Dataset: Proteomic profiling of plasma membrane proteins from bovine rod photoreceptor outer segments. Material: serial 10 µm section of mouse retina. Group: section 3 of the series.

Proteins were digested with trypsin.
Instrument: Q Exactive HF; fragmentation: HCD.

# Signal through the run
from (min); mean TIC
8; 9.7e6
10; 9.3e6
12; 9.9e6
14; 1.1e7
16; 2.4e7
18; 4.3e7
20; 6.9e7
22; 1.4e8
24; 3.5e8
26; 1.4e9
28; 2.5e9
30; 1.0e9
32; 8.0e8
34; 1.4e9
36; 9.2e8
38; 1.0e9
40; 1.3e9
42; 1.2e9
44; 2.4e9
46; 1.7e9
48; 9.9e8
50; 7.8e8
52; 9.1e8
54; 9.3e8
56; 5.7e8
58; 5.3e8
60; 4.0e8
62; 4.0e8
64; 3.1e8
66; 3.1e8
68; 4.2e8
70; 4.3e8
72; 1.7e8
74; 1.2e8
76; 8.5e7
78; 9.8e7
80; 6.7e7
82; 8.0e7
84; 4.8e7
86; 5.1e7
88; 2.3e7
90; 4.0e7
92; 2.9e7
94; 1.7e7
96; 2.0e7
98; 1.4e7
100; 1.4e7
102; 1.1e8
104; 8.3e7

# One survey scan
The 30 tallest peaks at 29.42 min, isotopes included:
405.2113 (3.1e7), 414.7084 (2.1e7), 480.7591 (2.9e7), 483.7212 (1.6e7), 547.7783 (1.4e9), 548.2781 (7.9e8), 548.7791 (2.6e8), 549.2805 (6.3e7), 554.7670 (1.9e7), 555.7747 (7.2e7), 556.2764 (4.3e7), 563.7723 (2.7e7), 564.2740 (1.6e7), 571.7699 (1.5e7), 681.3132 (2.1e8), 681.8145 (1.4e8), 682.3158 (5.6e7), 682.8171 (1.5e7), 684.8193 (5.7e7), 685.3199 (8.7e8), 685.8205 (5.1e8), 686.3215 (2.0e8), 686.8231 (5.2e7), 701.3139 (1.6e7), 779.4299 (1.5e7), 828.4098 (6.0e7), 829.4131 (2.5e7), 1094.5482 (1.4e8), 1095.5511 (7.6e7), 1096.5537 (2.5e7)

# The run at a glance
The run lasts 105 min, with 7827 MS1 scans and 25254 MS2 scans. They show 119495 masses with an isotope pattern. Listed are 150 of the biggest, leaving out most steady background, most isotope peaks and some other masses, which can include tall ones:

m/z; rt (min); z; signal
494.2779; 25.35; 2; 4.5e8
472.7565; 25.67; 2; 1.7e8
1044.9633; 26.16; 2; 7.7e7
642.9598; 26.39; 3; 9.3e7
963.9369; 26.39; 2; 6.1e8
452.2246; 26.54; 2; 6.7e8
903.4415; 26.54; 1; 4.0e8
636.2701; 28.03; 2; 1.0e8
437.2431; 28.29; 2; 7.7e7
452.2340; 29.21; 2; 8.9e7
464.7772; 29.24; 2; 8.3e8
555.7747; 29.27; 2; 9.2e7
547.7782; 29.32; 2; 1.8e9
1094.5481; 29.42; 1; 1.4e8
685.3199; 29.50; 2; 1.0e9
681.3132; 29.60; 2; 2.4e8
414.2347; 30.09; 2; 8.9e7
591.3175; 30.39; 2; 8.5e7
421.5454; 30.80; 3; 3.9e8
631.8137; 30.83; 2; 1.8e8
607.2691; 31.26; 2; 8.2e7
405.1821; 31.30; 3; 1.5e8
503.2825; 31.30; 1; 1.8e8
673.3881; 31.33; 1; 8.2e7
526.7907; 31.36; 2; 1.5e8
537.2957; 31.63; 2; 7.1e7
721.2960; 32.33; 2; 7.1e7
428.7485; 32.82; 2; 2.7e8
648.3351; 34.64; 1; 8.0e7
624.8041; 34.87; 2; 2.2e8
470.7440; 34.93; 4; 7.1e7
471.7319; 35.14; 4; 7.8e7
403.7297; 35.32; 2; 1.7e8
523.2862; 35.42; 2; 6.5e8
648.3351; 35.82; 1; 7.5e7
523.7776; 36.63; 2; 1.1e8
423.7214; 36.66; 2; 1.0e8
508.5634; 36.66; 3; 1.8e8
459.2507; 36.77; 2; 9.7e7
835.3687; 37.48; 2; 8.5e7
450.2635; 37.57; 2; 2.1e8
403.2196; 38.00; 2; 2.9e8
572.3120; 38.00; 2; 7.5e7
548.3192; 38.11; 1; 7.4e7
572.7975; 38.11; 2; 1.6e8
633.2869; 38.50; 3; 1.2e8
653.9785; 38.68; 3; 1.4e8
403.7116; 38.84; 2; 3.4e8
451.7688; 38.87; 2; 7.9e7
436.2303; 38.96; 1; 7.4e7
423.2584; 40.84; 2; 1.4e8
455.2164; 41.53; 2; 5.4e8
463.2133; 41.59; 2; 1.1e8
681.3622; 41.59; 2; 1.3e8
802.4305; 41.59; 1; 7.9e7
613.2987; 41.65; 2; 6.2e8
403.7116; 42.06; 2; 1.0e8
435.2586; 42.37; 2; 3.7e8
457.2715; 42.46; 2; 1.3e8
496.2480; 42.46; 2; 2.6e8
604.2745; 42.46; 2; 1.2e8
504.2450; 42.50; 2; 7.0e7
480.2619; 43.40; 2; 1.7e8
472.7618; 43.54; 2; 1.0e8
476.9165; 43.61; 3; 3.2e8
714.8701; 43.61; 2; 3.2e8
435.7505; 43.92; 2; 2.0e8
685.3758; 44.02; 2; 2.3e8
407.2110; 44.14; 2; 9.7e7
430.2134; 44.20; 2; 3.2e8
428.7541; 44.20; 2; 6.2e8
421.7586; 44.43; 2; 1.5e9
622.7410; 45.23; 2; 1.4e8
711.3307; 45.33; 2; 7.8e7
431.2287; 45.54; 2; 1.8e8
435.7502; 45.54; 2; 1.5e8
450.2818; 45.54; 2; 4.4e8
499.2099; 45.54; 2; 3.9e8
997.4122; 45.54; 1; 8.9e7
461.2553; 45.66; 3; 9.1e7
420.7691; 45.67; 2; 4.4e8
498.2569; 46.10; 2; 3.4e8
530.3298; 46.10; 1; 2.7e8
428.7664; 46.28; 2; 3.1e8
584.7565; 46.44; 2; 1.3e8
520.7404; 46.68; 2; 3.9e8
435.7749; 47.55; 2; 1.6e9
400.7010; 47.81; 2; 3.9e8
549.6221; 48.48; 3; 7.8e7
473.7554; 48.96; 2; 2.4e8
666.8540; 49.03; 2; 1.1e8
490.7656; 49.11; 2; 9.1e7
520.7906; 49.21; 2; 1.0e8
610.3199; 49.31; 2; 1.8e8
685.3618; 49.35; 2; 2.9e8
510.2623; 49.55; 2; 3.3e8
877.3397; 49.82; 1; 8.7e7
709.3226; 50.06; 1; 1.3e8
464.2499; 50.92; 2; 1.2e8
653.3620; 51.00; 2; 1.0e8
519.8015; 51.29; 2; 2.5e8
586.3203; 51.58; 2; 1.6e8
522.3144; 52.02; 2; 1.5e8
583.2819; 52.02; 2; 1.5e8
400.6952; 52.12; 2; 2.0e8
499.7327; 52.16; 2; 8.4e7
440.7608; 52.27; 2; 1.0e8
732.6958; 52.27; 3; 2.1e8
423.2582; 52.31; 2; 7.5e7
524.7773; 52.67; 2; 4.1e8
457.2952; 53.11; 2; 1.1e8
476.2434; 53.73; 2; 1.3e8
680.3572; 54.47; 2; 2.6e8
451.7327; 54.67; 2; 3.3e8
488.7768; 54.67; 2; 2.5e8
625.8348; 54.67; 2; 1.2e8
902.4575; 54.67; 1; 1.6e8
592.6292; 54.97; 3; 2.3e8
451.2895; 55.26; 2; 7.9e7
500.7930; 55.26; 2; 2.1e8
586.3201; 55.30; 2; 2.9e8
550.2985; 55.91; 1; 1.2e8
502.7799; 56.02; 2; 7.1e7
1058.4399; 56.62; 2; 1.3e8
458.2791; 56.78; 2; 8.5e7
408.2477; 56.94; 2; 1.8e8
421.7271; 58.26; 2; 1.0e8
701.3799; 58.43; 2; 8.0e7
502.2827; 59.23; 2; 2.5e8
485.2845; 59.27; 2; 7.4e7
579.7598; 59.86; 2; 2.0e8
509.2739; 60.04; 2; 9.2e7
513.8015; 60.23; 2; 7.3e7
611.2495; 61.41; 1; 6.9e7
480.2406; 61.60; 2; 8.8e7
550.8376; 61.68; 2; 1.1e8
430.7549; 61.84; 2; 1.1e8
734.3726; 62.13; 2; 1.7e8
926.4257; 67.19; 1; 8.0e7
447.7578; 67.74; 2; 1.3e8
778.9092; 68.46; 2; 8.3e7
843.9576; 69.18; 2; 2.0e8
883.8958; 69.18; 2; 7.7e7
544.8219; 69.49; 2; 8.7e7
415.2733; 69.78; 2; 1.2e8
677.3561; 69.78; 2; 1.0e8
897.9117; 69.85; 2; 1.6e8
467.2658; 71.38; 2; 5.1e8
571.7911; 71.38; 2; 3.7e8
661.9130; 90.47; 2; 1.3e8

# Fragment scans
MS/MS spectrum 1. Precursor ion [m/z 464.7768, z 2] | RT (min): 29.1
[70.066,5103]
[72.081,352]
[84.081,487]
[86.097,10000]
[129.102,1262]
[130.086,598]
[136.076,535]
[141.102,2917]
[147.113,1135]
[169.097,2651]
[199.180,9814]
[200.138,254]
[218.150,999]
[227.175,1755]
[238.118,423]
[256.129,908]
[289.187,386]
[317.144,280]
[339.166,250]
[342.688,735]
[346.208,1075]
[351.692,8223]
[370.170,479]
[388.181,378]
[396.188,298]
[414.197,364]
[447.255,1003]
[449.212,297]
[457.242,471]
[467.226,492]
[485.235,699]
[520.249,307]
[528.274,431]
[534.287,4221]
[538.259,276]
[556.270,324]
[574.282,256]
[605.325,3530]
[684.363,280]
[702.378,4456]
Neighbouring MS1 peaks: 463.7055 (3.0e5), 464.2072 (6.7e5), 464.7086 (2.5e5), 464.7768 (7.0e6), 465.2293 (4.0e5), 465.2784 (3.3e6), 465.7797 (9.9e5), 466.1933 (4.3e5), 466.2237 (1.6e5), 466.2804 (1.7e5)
Rank 1: IIPASTGAAK
ID confidence: secure, 99%
Next best: none
Fragment annotation: {"y1": 147.113, "y2": 218.150, "y3": 289.187, "y4": 346.208, "y5": 447.255, "y6": 534.287, "y7": 605.325, "y8": 702.378, "y8^2": 351.692, "b2": 227.175, "y1-H2O": 129.102, "y1-NH3": 130.086, "y2-H2O": 200.138, "y8-H2O": 684.363, "y8-H2O^2": 342.688, "a2": 199.180, "int PA-CO": 141.102, "int PA": 169.097, "int PAS-H2O": 238.118, "int PAS": 256.129, "int ASTG": 317.144, "int PASTG": 414.197, "int PASTGA": 485.235, "Imm-P": 70.066, "Imm-K-NH3": 84.081, "Imm-L/I": 86.097}

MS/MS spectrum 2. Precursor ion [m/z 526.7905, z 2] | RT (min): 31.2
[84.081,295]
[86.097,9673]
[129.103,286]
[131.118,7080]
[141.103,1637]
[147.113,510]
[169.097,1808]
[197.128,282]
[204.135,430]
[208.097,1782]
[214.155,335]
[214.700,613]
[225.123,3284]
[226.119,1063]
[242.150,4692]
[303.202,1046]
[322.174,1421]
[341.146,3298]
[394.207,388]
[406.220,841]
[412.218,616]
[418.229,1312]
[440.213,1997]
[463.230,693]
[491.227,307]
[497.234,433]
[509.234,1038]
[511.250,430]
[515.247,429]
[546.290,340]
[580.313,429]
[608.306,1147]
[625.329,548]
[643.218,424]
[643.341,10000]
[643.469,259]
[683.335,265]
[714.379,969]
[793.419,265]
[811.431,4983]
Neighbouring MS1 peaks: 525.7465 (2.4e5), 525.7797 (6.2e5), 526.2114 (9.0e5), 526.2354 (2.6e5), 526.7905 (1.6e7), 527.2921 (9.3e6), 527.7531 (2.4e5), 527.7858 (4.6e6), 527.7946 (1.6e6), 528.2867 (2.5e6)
Rank 1: LQPAPQDVGK
ID confidence: secure, 99%
Next best: none
Fragment annotation: {"y1": 147.113, "y2": 204.135, "y3": 303.202, "y4": 418.229, "y5": 546.290, "y6": 643.341, "y6^2": 322.174, "y7": 714.379, "y8": 811.431, "y8^2": 406.220, "b2": 242.150, "y1-H2O": 129.103, "y6-H2O": 625.329, "y8-H2O": 793.419, "b2-NH3": 225.123, "a2": 214.155, "int PA-CO": 141.103, "int PA": 169.097, "int QP": 226.119, "int PQD": 341.146, "int QPAP": 394.207, "int PQDV": 440.213, "int PQDVG": 497.234, "int PAPQD": 509.234, "int PAPQDV": 608.306, "Imm-K-NH3": 84.081, "Imm-L/I": 86.097}

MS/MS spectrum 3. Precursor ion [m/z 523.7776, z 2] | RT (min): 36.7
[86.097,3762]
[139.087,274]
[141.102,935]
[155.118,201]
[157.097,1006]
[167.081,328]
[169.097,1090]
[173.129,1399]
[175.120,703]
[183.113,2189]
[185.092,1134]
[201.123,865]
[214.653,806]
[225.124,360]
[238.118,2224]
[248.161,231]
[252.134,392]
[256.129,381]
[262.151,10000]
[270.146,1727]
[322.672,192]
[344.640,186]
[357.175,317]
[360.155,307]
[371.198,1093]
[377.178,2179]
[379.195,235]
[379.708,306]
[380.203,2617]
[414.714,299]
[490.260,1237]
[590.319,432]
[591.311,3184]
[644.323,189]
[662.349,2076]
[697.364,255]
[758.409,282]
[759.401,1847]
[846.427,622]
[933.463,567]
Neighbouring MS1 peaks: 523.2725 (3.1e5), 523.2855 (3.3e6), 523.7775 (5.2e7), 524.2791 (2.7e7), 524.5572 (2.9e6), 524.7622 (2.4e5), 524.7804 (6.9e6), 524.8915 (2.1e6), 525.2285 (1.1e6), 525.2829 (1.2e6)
Rank 1: LSSPATLN[Deamidated]SR
ID confidence: secure, 99%
Next best: none
Fragment annotation: {"y1": 175.120, "y2": 262.151, "y3": 377.178, "y4": 490.260, "y5": 591.311, "y6": 662.349, "y7": 759.401, "y7^2": 380.203, "y8": 846.427, "y9": 933.463, "b2": 201.123, "y3-NH3": 360.155, "y6-H2O^2": 322.672, "y7-H2O^2": 371.198, "y8-H2O^2": 414.714, "b2-H2O": 183.113, "b3-H2O": 270.146, "a2": 173.129, "int PA-CO": 141.102, "int SP-CO": 157.097, "int SP-H2O": 167.081, "int PA": 169.097, "int SP": 185.092, "int SPA-H2O": 238.118, "int SPA": 256.129, "int SPAT": 357.175, "Imm-L/I": 86.097}

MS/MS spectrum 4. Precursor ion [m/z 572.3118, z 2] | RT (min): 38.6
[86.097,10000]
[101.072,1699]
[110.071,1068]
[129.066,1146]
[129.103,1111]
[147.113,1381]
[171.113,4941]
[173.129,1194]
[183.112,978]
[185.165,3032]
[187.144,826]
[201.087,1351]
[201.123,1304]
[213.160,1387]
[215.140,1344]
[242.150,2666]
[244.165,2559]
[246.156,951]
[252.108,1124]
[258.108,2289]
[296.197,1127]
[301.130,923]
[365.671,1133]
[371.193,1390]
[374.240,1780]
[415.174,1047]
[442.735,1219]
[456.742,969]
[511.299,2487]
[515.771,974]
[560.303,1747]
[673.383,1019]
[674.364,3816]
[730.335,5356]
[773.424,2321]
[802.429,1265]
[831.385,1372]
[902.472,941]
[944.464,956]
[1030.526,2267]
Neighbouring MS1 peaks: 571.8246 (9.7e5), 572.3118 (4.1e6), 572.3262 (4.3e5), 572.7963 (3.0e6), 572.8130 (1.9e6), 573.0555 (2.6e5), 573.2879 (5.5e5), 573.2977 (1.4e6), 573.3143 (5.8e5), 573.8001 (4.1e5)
Rank 1: IGAEVYHNLK
ID confidence: secure, 99%
Next best: none
Fragment annotation: {"y1": 147.113, "y3": 374.240, "y4": 511.299, "y5": 674.364, "y6": 773.424, "y7": 902.472, "y9": 1030.526, "y9^2": 515.771, "b2": 171.113, "b3": 242.150, "b4": 371.193, "y1-H2O": 129.103, "y7-H2O^2": 442.735, "int GA-CO": 101.072, "int GA": 129.066, "int AE": 201.087, "int HN": 252.108, "int GAE": 258.108, "int YH": 301.130, "int YHN": 415.174, "Imm-L/I": 86.097, "Imm-H": 110.071}

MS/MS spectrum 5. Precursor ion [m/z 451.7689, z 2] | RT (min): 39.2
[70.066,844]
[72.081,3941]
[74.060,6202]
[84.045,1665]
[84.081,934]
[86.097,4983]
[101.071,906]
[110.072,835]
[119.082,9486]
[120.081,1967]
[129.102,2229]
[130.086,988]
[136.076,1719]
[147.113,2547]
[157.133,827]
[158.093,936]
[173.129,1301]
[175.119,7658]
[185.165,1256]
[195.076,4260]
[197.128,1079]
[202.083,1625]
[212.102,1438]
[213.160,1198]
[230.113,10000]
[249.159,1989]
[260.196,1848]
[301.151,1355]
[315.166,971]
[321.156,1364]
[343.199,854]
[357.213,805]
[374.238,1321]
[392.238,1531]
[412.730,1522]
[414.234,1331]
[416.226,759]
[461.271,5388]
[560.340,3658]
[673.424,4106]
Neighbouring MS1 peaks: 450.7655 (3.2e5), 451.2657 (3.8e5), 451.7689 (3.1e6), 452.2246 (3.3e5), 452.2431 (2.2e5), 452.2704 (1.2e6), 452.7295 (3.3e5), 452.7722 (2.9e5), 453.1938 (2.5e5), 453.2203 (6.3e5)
Rank 1: TQLVSNLK
ID confidence: secure, 99%
Next best: none
Fragment annotation: {"y1": 147.113, "y2": 260.196, "y3": 374.238, "y4": 461.271, "y5": 560.340, "y6": 673.424, "b2": 230.113, "b3": 343.199, "y1-H2O": 129.102, "y1-NH3": 130.086, "y3-NH3": 357.213, "y7-H2O^2": 392.238, "b2-H2O": 212.102, "a1": 74.060, "int LV-CO": 185.165, "int SN": 202.083, "int LV": 213.160, "int VSN": 301.151, "int SNL": 315.166, "int LVSN": 414.234, "Imm-V": 72.081, "Imm-Q-NH3": 84.045, "Imm-K-NH3": 84.081, "Imm-L/I": 86.097, "Imm-Q": 101.071}

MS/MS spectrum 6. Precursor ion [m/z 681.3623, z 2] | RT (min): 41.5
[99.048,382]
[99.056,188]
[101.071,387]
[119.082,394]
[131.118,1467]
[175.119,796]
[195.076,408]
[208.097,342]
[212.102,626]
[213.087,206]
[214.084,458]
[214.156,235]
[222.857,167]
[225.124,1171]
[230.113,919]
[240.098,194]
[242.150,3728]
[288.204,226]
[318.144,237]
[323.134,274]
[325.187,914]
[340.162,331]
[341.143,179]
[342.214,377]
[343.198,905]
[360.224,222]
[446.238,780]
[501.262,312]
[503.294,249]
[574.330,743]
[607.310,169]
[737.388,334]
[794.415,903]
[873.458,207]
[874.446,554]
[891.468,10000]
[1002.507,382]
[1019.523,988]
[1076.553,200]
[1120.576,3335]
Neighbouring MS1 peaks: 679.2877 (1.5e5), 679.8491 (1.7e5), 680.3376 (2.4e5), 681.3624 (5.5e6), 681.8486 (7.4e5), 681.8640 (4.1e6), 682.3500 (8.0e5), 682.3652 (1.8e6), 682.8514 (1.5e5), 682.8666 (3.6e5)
Rank 1: IQTQPGYANTLR
ID confidence: secure, 99%
Next best: none
Fragment annotation: {"y1": 175.119, "y2": 288.204, "y4": 503.294, "y5": 574.330, "y6": 737.388, "y7": 794.415, "y8": 891.468, "y8^2": 446.238, "y9": 1019.523, "y10": 1120.576, "b2": 242.150, "b3": 343.198, "y8-H2O": 873.458, "y8-NH3": 874.446, "y9-NH3": 1002.507, "y9-H2O^2": 501.262, "b2-NH3": 225.124, "b3-H2O": 325.187, "a2": 214.156, "int QT-H2O": 212.102, "int QT": 230.113, "int PGY": 318.144, "Imm-Q": 101.071}

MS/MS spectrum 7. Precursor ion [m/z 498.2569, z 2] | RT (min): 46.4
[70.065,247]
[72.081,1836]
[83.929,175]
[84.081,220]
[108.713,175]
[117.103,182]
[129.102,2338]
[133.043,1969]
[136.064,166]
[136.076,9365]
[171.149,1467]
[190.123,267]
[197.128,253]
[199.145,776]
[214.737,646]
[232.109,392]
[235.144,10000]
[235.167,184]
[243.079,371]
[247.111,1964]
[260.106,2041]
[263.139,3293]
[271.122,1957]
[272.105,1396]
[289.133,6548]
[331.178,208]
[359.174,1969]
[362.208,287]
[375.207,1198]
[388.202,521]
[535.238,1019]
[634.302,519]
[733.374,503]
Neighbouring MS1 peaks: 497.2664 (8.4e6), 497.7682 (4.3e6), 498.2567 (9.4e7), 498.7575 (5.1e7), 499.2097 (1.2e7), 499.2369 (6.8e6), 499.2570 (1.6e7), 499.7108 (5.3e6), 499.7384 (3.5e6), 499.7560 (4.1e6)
Rank 1: YVVVC[Carbamidomethyl]KPM
ID confidence: secure, 99%
Next best: none
Fragment annotation: {"y2": 247.111, "y3": 375.207, "y4": 535.238, "y5": 634.302, "y6": 733.374, "b2": 263.139, "b3": 362.208, "a2": 235.144, "int VV-CO": 171.149, "int VV": 199.145, "int VC[Carbamidomethyl]": 260.106, "int C[Carbamidomethyl]K": 289.133, "int VVC[Carbamidomethyl]": 359.174, "int VC[Carbamidomethyl]K": 388.202, "Imm-P": 70.065, "Imm-V": 72.081, "Imm-K-NH3": 84.081, "Imm-C(cam)": 133.043, "Imm-Y": 136.076}

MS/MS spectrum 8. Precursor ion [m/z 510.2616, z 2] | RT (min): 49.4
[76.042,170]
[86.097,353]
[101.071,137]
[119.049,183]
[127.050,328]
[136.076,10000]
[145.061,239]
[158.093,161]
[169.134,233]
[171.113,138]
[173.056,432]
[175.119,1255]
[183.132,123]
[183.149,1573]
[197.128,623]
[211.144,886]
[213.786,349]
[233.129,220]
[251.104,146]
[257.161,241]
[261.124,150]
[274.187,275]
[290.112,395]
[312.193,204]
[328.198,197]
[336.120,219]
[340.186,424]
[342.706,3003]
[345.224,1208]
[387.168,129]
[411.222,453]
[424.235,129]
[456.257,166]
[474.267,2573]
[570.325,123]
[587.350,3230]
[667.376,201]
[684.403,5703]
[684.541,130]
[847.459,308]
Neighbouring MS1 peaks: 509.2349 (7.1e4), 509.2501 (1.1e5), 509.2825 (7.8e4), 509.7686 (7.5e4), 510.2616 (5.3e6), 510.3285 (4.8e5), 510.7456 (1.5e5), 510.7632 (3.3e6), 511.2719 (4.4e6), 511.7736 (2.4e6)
Rank 1: GDYPLEAVR
ID confidence: secure, 99%
Next best: none
Fragment annotation: {"y1": 175.119, "y2": 274.187, "y3": 345.224, "y4": 474.267, "y5": 587.350, "y6": 684.403, "y6^2": 342.706, "y7": 847.459, "y7^2": 424.235, "b2": 173.056, "b3": 336.120, "y1-NH3": 158.093, "y2-NH3": 257.161, "y3-NH3": 328.198, "y4-H2O": 456.257, "y5-NH3": 570.325, "y6-NH3": 667.376, "a2": 145.061, "int AV": 171.113, "int PL-CO": 183.149, "int PL": 211.144, "int YP-CO": 233.129, "int YP": 261.124, "int PLE": 340.186, "int PLEA": 411.222, "Imm-L/I": 86.097, "Imm-Y": 136.076}

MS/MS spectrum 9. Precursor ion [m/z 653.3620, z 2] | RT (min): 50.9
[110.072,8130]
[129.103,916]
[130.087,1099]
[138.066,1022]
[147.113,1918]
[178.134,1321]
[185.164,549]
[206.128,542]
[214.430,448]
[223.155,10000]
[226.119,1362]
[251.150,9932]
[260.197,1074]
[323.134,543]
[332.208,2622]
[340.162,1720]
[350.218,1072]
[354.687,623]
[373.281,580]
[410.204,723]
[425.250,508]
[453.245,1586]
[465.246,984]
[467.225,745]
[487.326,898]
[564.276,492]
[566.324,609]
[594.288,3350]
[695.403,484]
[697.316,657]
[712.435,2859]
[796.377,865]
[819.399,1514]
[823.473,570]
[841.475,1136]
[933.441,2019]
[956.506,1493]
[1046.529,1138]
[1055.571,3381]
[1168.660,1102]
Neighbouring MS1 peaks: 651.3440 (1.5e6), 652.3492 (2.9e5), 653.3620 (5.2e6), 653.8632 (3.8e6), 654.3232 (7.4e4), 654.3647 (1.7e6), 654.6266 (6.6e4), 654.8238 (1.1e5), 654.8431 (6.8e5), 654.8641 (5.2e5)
Rank 1: HLVDEPQNLIK
ID confidence: secure, 99%
Next best: none
Fragment annotation: {"y1": 147.113, "y2": 260.197, "y3": 373.281, "y4": 487.326, "y6": 712.435, "y7": 841.475, "y8": 956.506, "y9": 1055.571, "y10": 1168.660, "b2": 251.150, "b3": 350.218, "b4": 465.246, "b5": 594.288, "b7": 819.399, "b7^2": 410.204, "b8": 933.441, "b8^2": 467.225, "b9": 1046.529, "y1-H2O": 129.103, "y1-NH3": 130.087, "y6-NH3": 695.403, "y7-H2O": 823.473, "b3-H2O": 332.208, "a2": 223.155, "int PQ": 226.119, "int PQN": 340.162, "int PQNL": 453.245, "Imm-H": 110.072}

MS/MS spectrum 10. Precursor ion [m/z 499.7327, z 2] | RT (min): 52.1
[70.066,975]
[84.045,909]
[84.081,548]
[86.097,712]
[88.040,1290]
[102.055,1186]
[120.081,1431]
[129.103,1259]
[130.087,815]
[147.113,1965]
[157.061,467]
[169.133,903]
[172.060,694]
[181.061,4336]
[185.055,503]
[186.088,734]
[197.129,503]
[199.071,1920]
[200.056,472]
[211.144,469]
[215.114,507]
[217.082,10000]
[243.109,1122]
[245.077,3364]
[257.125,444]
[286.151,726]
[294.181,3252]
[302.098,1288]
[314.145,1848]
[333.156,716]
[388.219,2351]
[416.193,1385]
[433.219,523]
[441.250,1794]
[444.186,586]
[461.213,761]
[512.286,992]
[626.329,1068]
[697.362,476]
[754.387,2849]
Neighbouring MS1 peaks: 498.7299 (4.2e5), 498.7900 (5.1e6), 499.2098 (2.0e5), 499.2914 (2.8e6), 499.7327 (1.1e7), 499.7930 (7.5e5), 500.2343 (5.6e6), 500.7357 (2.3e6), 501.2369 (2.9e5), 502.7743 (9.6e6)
Rank 1: DEGANAFFK
ID confidence: secure, 99%
Next best: none
Fragment annotation: {"y1": 147.113, "y2": 294.181, "y3": 441.250, "y4": 512.286, "y5": 626.329, "y6": 697.362, "y7": 754.387, "b2": 245.077, "b3": 302.098, "y1-H2O": 129.103, "y1-NH3": 130.087, "a1": 88.040, "a2": 217.082, "int AN": 186.088, "int GAN": 243.109, "int ANA": 257.125, "int GANA": 314.145, "int NAF": 333.156, "Imm-E-H2O": 84.045, "Imm-K-NH3": 84.081, "Imm-E": 102.055, "Imm-F": 120.081}

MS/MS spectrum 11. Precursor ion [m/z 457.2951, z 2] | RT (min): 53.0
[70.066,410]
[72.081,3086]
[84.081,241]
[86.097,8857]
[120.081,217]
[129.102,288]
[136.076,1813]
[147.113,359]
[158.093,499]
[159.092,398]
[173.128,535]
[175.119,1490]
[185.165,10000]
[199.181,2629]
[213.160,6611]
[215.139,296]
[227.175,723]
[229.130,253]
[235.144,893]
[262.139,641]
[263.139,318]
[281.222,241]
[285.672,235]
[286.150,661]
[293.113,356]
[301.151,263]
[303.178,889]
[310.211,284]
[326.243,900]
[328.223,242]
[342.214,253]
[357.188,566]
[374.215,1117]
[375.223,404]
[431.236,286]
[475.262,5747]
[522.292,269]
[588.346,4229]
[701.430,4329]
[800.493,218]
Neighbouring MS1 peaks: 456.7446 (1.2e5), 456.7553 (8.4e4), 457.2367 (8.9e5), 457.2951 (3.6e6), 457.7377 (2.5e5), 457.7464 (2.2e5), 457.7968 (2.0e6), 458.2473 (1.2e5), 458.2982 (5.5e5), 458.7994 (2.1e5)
Rank 1: LVIITAGAR
ID confidence: secure, 99%
Next best: none
Fragment annotation: {"y1": 175.119, "y3": 303.178, "y4": 374.215, "y5": 475.262, "y6": 588.346, "y7": 701.430, "y8": 800.493, "b2": 213.160, "b3": 326.243, "y1-NH3": 158.093, "y2-NH3": 229.130, "y3-NH3": 286.150, "y4-NH3": 357.188, "y6-H2O^2": 285.672, "y7-H2O^2": 342.214, "a2": 185.165, "int II-CO": 199.181, "int IT": 215.139, "int II": 227.175, "int TAGA": 301.151, "int IIT-H2O": 310.211, "int IIT": 328.223, "Imm-V": 72.081, "Imm-L/I": 86.097}

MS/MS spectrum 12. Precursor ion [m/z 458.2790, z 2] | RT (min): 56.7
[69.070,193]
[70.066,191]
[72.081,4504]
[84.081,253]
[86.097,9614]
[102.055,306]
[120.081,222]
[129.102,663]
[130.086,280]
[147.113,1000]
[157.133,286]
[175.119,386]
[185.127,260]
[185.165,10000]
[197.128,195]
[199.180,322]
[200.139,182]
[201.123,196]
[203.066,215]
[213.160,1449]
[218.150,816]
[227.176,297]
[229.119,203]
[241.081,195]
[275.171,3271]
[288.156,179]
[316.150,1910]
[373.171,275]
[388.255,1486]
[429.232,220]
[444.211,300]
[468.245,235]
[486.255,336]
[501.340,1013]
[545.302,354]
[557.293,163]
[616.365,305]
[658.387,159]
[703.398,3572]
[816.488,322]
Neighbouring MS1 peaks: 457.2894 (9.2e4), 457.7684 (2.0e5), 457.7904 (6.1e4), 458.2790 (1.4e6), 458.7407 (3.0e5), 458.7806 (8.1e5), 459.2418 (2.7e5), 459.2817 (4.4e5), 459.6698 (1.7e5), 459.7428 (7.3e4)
Rank 1: VISDLLGAK
ID confidence: secure, 99%
Next best: none
Fragment annotation: {"y1": 147.113, "y2": 218.150, "y3": 275.171, "y4": 388.255, "y5": 501.340, "y6": 616.365, "y7": 703.398, "y8": 816.488, "b2": 213.160, "y1-H2O": 129.102, "y1-NH3": 130.086, "y2-H2O": 200.139, "y2-NH3": 201.123, "a2": 185.165, "int LL-CO": 199.180, "int SD": 203.066, "int LL": 227.176, "int DL": 229.119, "int ISD": 316.150, "int ISDL": 429.232, "Imm-V": 72.081, "Imm-K-NH3": 84.081, "Imm-L/I": 86.097}

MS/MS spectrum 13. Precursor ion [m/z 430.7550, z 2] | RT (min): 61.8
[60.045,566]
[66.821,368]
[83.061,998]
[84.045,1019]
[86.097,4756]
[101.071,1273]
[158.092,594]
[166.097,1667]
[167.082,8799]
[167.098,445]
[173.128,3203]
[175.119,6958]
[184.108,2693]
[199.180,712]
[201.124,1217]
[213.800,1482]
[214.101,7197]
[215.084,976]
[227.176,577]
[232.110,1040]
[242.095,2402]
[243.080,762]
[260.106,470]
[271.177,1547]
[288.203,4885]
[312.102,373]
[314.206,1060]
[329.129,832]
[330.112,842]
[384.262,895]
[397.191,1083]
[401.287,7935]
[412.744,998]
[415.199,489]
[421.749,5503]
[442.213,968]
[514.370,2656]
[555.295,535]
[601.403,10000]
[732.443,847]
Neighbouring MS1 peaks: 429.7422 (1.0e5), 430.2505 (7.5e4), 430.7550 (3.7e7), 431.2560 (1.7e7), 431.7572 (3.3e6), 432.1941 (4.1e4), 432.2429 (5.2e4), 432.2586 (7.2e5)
Rank 1: QMSLLLR
ID confidence: secure, 99%
Next best: none
Fragment annotation: {"y1": 175.119, "y2": 288.203, "y3": 401.287, "y4": 514.370, "y5": 601.403, "y6": 732.443, "b2": 260.106, "y1-NH3": 158.092, "y2-NH3": 271.177, "y3-NH3": 384.262, "b2-H2O": 242.095, "b2-NH3": 243.080, "b3-H2O": 329.129, "b3-NH3": 330.112, "b4-H2O": 442.213, "b5-H2O": 555.295, "a1": 101.071, "a2": 232.110, "parent-H2O^2": 421.749, "int SL-CO": 173.128, "int LL-CO": 199.180, "int SL": 201.124, "int LL": 227.176, "int SLL": 314.206, "Imm-S": 60.045, "Imm-Q-NH3": 84.045, "Imm-L/I": 86.097}

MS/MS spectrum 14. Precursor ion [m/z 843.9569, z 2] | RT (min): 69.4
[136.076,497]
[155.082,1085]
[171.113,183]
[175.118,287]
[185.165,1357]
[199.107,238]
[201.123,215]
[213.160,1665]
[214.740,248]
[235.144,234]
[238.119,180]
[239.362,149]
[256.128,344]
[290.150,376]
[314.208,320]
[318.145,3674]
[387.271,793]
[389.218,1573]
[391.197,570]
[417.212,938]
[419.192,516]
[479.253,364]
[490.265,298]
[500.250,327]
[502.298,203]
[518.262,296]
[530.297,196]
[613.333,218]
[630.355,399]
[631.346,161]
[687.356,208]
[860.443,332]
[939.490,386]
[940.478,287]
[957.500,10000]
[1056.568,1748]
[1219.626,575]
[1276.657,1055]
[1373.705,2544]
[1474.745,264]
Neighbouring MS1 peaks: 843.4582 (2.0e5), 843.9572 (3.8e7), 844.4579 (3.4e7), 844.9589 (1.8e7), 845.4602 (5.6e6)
Rank 1: LVTPGYVPTEQDVLR
ID confidence: secure, 99%
Next best: none
Fragment annotation: {"y1": 175.118, "y3": 387.271, "y4": 502.298, "y5": 630.355, "y7": 860.443, "y8": 957.500, "y8^2": 479.253, "y9": 1056.568, "y10": 1219.626, "y11": 1276.657, "y12": 1373.705, "y12^2": 687.356, "y13": 1474.745, "b2": 213.160, "b3": 314.208, "b6": 631.346, "y8-H2O": 939.490, "y8-NH3": 940.478, "b6-H2O": 613.333, "a2": 185.165, "int PG": 155.082, "int TP-CO": 171.113, "int TP": 199.107, "int VT": 201.123, "int TPG-H2O": 238.119, "int TPG": 256.128, "int PGY": 318.145, "int PGYV": 417.212, "int TPGY": 419.192, "Imm-Y": 136.076}

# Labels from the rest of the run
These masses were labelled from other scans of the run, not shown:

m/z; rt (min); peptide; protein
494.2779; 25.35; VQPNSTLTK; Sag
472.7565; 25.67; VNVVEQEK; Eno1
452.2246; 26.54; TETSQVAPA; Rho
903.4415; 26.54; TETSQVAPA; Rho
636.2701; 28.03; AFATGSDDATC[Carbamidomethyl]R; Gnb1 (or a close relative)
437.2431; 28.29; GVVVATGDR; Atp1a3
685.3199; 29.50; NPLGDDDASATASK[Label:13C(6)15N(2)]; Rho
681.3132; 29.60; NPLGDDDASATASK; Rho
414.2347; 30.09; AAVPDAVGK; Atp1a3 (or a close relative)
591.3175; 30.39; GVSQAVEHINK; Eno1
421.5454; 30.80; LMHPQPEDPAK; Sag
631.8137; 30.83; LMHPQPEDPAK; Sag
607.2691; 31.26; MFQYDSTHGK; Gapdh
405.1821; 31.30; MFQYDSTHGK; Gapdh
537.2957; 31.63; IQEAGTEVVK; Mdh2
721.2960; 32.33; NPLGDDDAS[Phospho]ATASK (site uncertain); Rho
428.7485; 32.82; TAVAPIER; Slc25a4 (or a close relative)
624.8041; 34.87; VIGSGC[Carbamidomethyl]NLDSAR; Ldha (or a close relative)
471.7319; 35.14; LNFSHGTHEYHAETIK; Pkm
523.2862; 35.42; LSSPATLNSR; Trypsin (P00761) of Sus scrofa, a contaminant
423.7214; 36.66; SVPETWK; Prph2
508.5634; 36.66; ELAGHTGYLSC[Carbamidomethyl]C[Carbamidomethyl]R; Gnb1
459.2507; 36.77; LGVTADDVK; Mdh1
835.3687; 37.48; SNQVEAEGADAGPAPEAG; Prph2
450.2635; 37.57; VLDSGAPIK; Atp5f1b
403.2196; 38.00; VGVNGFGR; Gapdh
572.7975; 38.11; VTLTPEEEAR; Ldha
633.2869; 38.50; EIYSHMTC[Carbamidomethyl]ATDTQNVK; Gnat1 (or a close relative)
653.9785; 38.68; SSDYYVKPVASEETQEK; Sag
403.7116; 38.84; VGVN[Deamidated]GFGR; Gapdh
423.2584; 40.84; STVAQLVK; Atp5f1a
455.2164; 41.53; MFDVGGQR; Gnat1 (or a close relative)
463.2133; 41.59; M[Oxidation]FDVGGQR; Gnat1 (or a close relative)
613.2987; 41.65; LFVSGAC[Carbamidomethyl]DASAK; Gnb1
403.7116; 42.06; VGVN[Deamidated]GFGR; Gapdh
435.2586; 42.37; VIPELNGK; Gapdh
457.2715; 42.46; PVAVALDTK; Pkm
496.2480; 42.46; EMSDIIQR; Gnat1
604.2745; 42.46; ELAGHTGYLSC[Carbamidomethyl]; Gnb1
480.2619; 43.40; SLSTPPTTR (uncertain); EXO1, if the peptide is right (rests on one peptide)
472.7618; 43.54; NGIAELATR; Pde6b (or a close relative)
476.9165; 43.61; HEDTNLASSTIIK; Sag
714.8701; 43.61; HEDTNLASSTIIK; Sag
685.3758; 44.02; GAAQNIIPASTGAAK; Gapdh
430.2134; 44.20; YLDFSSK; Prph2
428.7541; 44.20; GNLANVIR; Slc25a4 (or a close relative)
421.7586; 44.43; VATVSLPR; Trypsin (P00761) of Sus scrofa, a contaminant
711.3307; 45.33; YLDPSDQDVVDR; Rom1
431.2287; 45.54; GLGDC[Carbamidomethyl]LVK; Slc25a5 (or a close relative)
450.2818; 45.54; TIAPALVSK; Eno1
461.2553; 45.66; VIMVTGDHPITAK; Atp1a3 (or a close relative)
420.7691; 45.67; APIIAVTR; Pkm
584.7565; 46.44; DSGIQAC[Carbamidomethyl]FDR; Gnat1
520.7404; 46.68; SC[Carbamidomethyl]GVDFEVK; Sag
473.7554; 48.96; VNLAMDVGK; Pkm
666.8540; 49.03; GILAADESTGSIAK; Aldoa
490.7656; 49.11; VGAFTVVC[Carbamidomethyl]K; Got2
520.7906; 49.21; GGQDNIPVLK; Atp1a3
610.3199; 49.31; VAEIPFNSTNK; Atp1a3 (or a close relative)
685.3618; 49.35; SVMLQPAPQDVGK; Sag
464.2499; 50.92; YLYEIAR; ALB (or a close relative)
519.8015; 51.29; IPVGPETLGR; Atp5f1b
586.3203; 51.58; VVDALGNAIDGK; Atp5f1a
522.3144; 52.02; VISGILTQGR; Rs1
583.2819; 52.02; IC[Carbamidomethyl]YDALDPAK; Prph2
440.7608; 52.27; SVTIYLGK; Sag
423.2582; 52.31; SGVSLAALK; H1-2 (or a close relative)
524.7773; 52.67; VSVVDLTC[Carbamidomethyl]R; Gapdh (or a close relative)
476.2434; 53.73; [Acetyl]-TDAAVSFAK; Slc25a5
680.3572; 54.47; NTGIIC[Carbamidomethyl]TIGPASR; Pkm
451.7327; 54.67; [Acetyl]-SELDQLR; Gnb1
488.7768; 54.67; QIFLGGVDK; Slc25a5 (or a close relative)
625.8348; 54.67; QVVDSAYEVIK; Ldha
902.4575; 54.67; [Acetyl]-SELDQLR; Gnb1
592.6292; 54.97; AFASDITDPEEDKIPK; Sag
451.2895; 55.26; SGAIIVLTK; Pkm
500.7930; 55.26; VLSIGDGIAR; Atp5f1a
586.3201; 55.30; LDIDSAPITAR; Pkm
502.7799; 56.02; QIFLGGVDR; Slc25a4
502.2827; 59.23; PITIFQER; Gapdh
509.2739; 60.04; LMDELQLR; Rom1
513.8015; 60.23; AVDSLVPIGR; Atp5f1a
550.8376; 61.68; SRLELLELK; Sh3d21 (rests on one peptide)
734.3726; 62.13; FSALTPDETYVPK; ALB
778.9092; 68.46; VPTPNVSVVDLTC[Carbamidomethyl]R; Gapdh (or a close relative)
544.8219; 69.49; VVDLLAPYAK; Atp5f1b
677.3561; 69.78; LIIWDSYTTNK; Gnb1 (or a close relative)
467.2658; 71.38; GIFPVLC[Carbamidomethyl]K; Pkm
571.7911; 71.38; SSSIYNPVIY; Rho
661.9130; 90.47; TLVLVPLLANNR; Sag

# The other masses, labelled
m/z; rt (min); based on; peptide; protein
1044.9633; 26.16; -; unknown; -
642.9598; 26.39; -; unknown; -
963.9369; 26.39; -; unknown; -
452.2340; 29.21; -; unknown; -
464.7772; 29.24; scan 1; IIPASTGAAK; Gapdh (or a close relative)
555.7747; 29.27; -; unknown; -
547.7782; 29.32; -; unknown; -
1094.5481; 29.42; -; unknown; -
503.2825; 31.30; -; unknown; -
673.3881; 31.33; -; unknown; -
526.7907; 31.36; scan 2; LQPAPQDVGK; Sag
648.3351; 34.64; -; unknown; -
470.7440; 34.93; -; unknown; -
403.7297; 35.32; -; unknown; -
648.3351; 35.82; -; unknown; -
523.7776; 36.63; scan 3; LSSPATLN[Deamidated]SR; Trypsin (P00761) of Sus scrofa, a contaminant
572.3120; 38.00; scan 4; IGAEVYHNLK; Eno1
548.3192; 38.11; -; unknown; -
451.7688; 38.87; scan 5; TQLVSNLK; Got2
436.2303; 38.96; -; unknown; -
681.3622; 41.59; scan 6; IQTQPGYANTLR; Slc25a3
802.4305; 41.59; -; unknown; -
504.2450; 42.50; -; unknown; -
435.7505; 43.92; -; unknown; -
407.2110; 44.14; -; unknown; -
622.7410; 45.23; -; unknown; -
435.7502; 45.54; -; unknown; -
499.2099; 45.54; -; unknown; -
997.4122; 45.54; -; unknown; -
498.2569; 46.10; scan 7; YVVVC[Carbamidomethyl]KPM; Rho
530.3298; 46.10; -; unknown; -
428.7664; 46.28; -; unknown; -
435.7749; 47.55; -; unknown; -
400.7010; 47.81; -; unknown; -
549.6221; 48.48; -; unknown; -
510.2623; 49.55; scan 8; GDYPLEAVR; Pkm
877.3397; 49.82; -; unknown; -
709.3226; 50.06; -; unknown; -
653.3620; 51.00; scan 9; HLVDEPQNLIK; ALB
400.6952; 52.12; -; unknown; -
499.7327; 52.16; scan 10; DEGANAFFK; Slc25a4
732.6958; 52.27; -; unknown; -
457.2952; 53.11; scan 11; LVIITAGAR; Ldha (or a close relative)
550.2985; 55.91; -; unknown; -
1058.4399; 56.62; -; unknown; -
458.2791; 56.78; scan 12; VISDLLGAK; Pde6a
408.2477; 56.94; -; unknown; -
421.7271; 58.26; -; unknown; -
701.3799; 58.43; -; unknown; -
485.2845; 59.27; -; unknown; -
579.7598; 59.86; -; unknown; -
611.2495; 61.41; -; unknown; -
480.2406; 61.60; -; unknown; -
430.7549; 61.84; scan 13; QMSLLLR; Atp5f1a
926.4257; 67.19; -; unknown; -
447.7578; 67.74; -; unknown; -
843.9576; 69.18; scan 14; LVTPGYVPTEQDVLR; Gnat1
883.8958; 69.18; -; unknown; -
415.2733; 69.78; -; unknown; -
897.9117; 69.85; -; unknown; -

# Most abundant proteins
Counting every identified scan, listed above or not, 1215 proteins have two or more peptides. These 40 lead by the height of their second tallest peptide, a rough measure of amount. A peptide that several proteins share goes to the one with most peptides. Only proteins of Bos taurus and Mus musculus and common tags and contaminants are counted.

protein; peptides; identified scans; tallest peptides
Rhodopsin (Rho, P15409); 18; 134; 1.0e9 6.7e8 3.7e8
Trypsin (P00761, Sus scrofa), a common contaminant; 20; 101; 1.5e9 6.5e8 6.6e7
Guanine nucleotide-binding protein G(I)/G(S)/G(T) subunit beta-1 (Gnb1, P62874); 49; 133; 6.3e8 6.2e8 3.3e8
Pyruvate kinase PKM (Pkm, P52480); 73; 225; 5.1e8 4.4e8 3.3e8
Glyceraldehyde-3-phosphate dehydrogenase (Gapdh, P16858); 42; 193; 8.3e8 4.1e8 3.7e8
S-arrestin (Sag, P20443); 95; 340; 4.5e8 3.9e8 3.9e8
Guanine nucleotide-binding protein G(t) subunit alpha-1 (Gnat1, P20612); 49; 279; 5.4e8 3.9e8 2.6e8
ADP/ATP translocase 1 (Slc25a4, P48962); 33; 75; 6.2e8 2.7e8 8.4e7
Peripherin-2 (Prph2, P15499); 17; 56; 3.2e8 2.2e8 1.5e8
ATP synthase F(1) complex catalytic subunit beta, mitochondrial (Atp5f1b, P56480); 46; 145; 2.5e8 2.1e8 1.2e8
Alpha-enolase (Eno1, P17182); 38; 127; 4.4e8 1.9e8 1.7e8
ATP synthase F(1) complex subunit alpha, mitochondrial (Atp5f1a, Q03265); 47; 136; 2.1e8 1.8e8 1.6e8
ADP/ATP translocase 2 (Slc25a5, P51881); 9; 34; 2.5e8 1.8e8 1.3e8
Albumin (ALB, P02769, Bos taurus); 57; 167; 2.3e8 1.7e8 1.2e8
L-lactate dehydrogenase A chain (Ldha, P06151); 26; 82; 2.2e8 1.6e8 1.2e8
Sodium/potassium-transporting ATPase subunit alpha-3 (Atp1a3, Q6PIC6); 69; 172; 1.8e8 1.1e8 1.0e8
Aspartate aminotransferase, mitochondrial (Got2, P05202); 35; 78; 9.1e7 7.9e7 4.9e7
Tubulin alpha-1A chain (Tuba1a, P68369) (or a close relative); 34; 97; 7.8e7 7.8e7 4.0e7
Rod outer segment membrane protein 1 (Rom1, P32958); 17; 52; 9.2e7 7.8e7 3.8e7
Histone H1.2 (H1-2, P15864); 8; 17; 7.5e7 6.9e7 6.2e7
Fructose-bisphosphate aldolase A (Aldoa, P05064); 35; 59; 1.1e8 6.8e7 4.9e7
Rod cGMP-specific 3',5'-cyclic phosphodiesterase subunit beta (Pde6b, P23440); 54; 131; 1.0e8 6.6e7 5.7e7
Tubulin beta-5 chain (Tubb5, P99024); 39; 127; 6.4e7 6.3e7 4.8e7
Solute carrier family 25 member 3 (Slc25a3, Q8VEM8); 19; 48; 1.3e8 6.2e7 4.4e7
Heat shock protein HSP 90-alpha (Hsp90aa1, P07901); 43; 102; 6.4e7 6.1e7 5.7e7
Retinoschisin (Rs1, Q9Z1L4); 13; 27; 1.5e8 5.8e7 4.1e7
Malate dehydrogenase, mitochondrial (Mdh2, P08249); 23; 53; 7.1e7 5.5e7 4.9e7
Phosphoglycerate kinase 1 (Pgk1, P09411); 35; 74; 6.6e7 5.2e7 4.4e7
Elongation factor 1-alpha 1 (Eef1a1, P10126); 22; 46; 1.2e8 5.1e7 4.8e7
Recoverin (Rcvrn, P34057); 15; 26; 5.4e7 4.7e7 1.9e7
Actin, cytoplasmic 2 (Actg1, P63260); 18; 67; 6.3e7 4.6e7 3.8e7
Malate dehydrogenase, cytoplasmic (Mdh1, P14152); 14; 29; 9.7e7 4.6e7 4.1e7
14-3-3 protein epsilon (Ywhae, P62259); 18; 53; 5.3e7 3.9e7 2.7e7
Aspartate aminotransferase, cytoplasmic (Got1, P05201); 23; 46; 5.4e7 3.9e7 3.9e7
60 kDa heat shock protein, mitochondrial (Hspd1, P63038); 18; 29; 4.7e7 3.7e7 2.1e7
Histone H2B type 1-C/E/G (H2bc4, Q6ZWY9) (or a close relative); 8; 19; 9.0e7 3.7e7 2.0e7
Rod cGMP-specific 3',5'-cyclic phosphodiesterase subunit alpha (Pde6a, P27664); 35; 75; 8.5e7 3.6e7 3.1e7
Heat shock cognate 71 kDa protein (Hspa8, P63017); 27; 66; 5.6e7 3.6e7 2.8e7
Vesicle-fusing ATPase (Nsf, P46460); 29; 47; 4.5e7 3.3e7 1.6e7
Regulator of G-protein signaling 9 (Rgs9, O54828); 23; 35; 4.9e7 3.2e7 2.0e7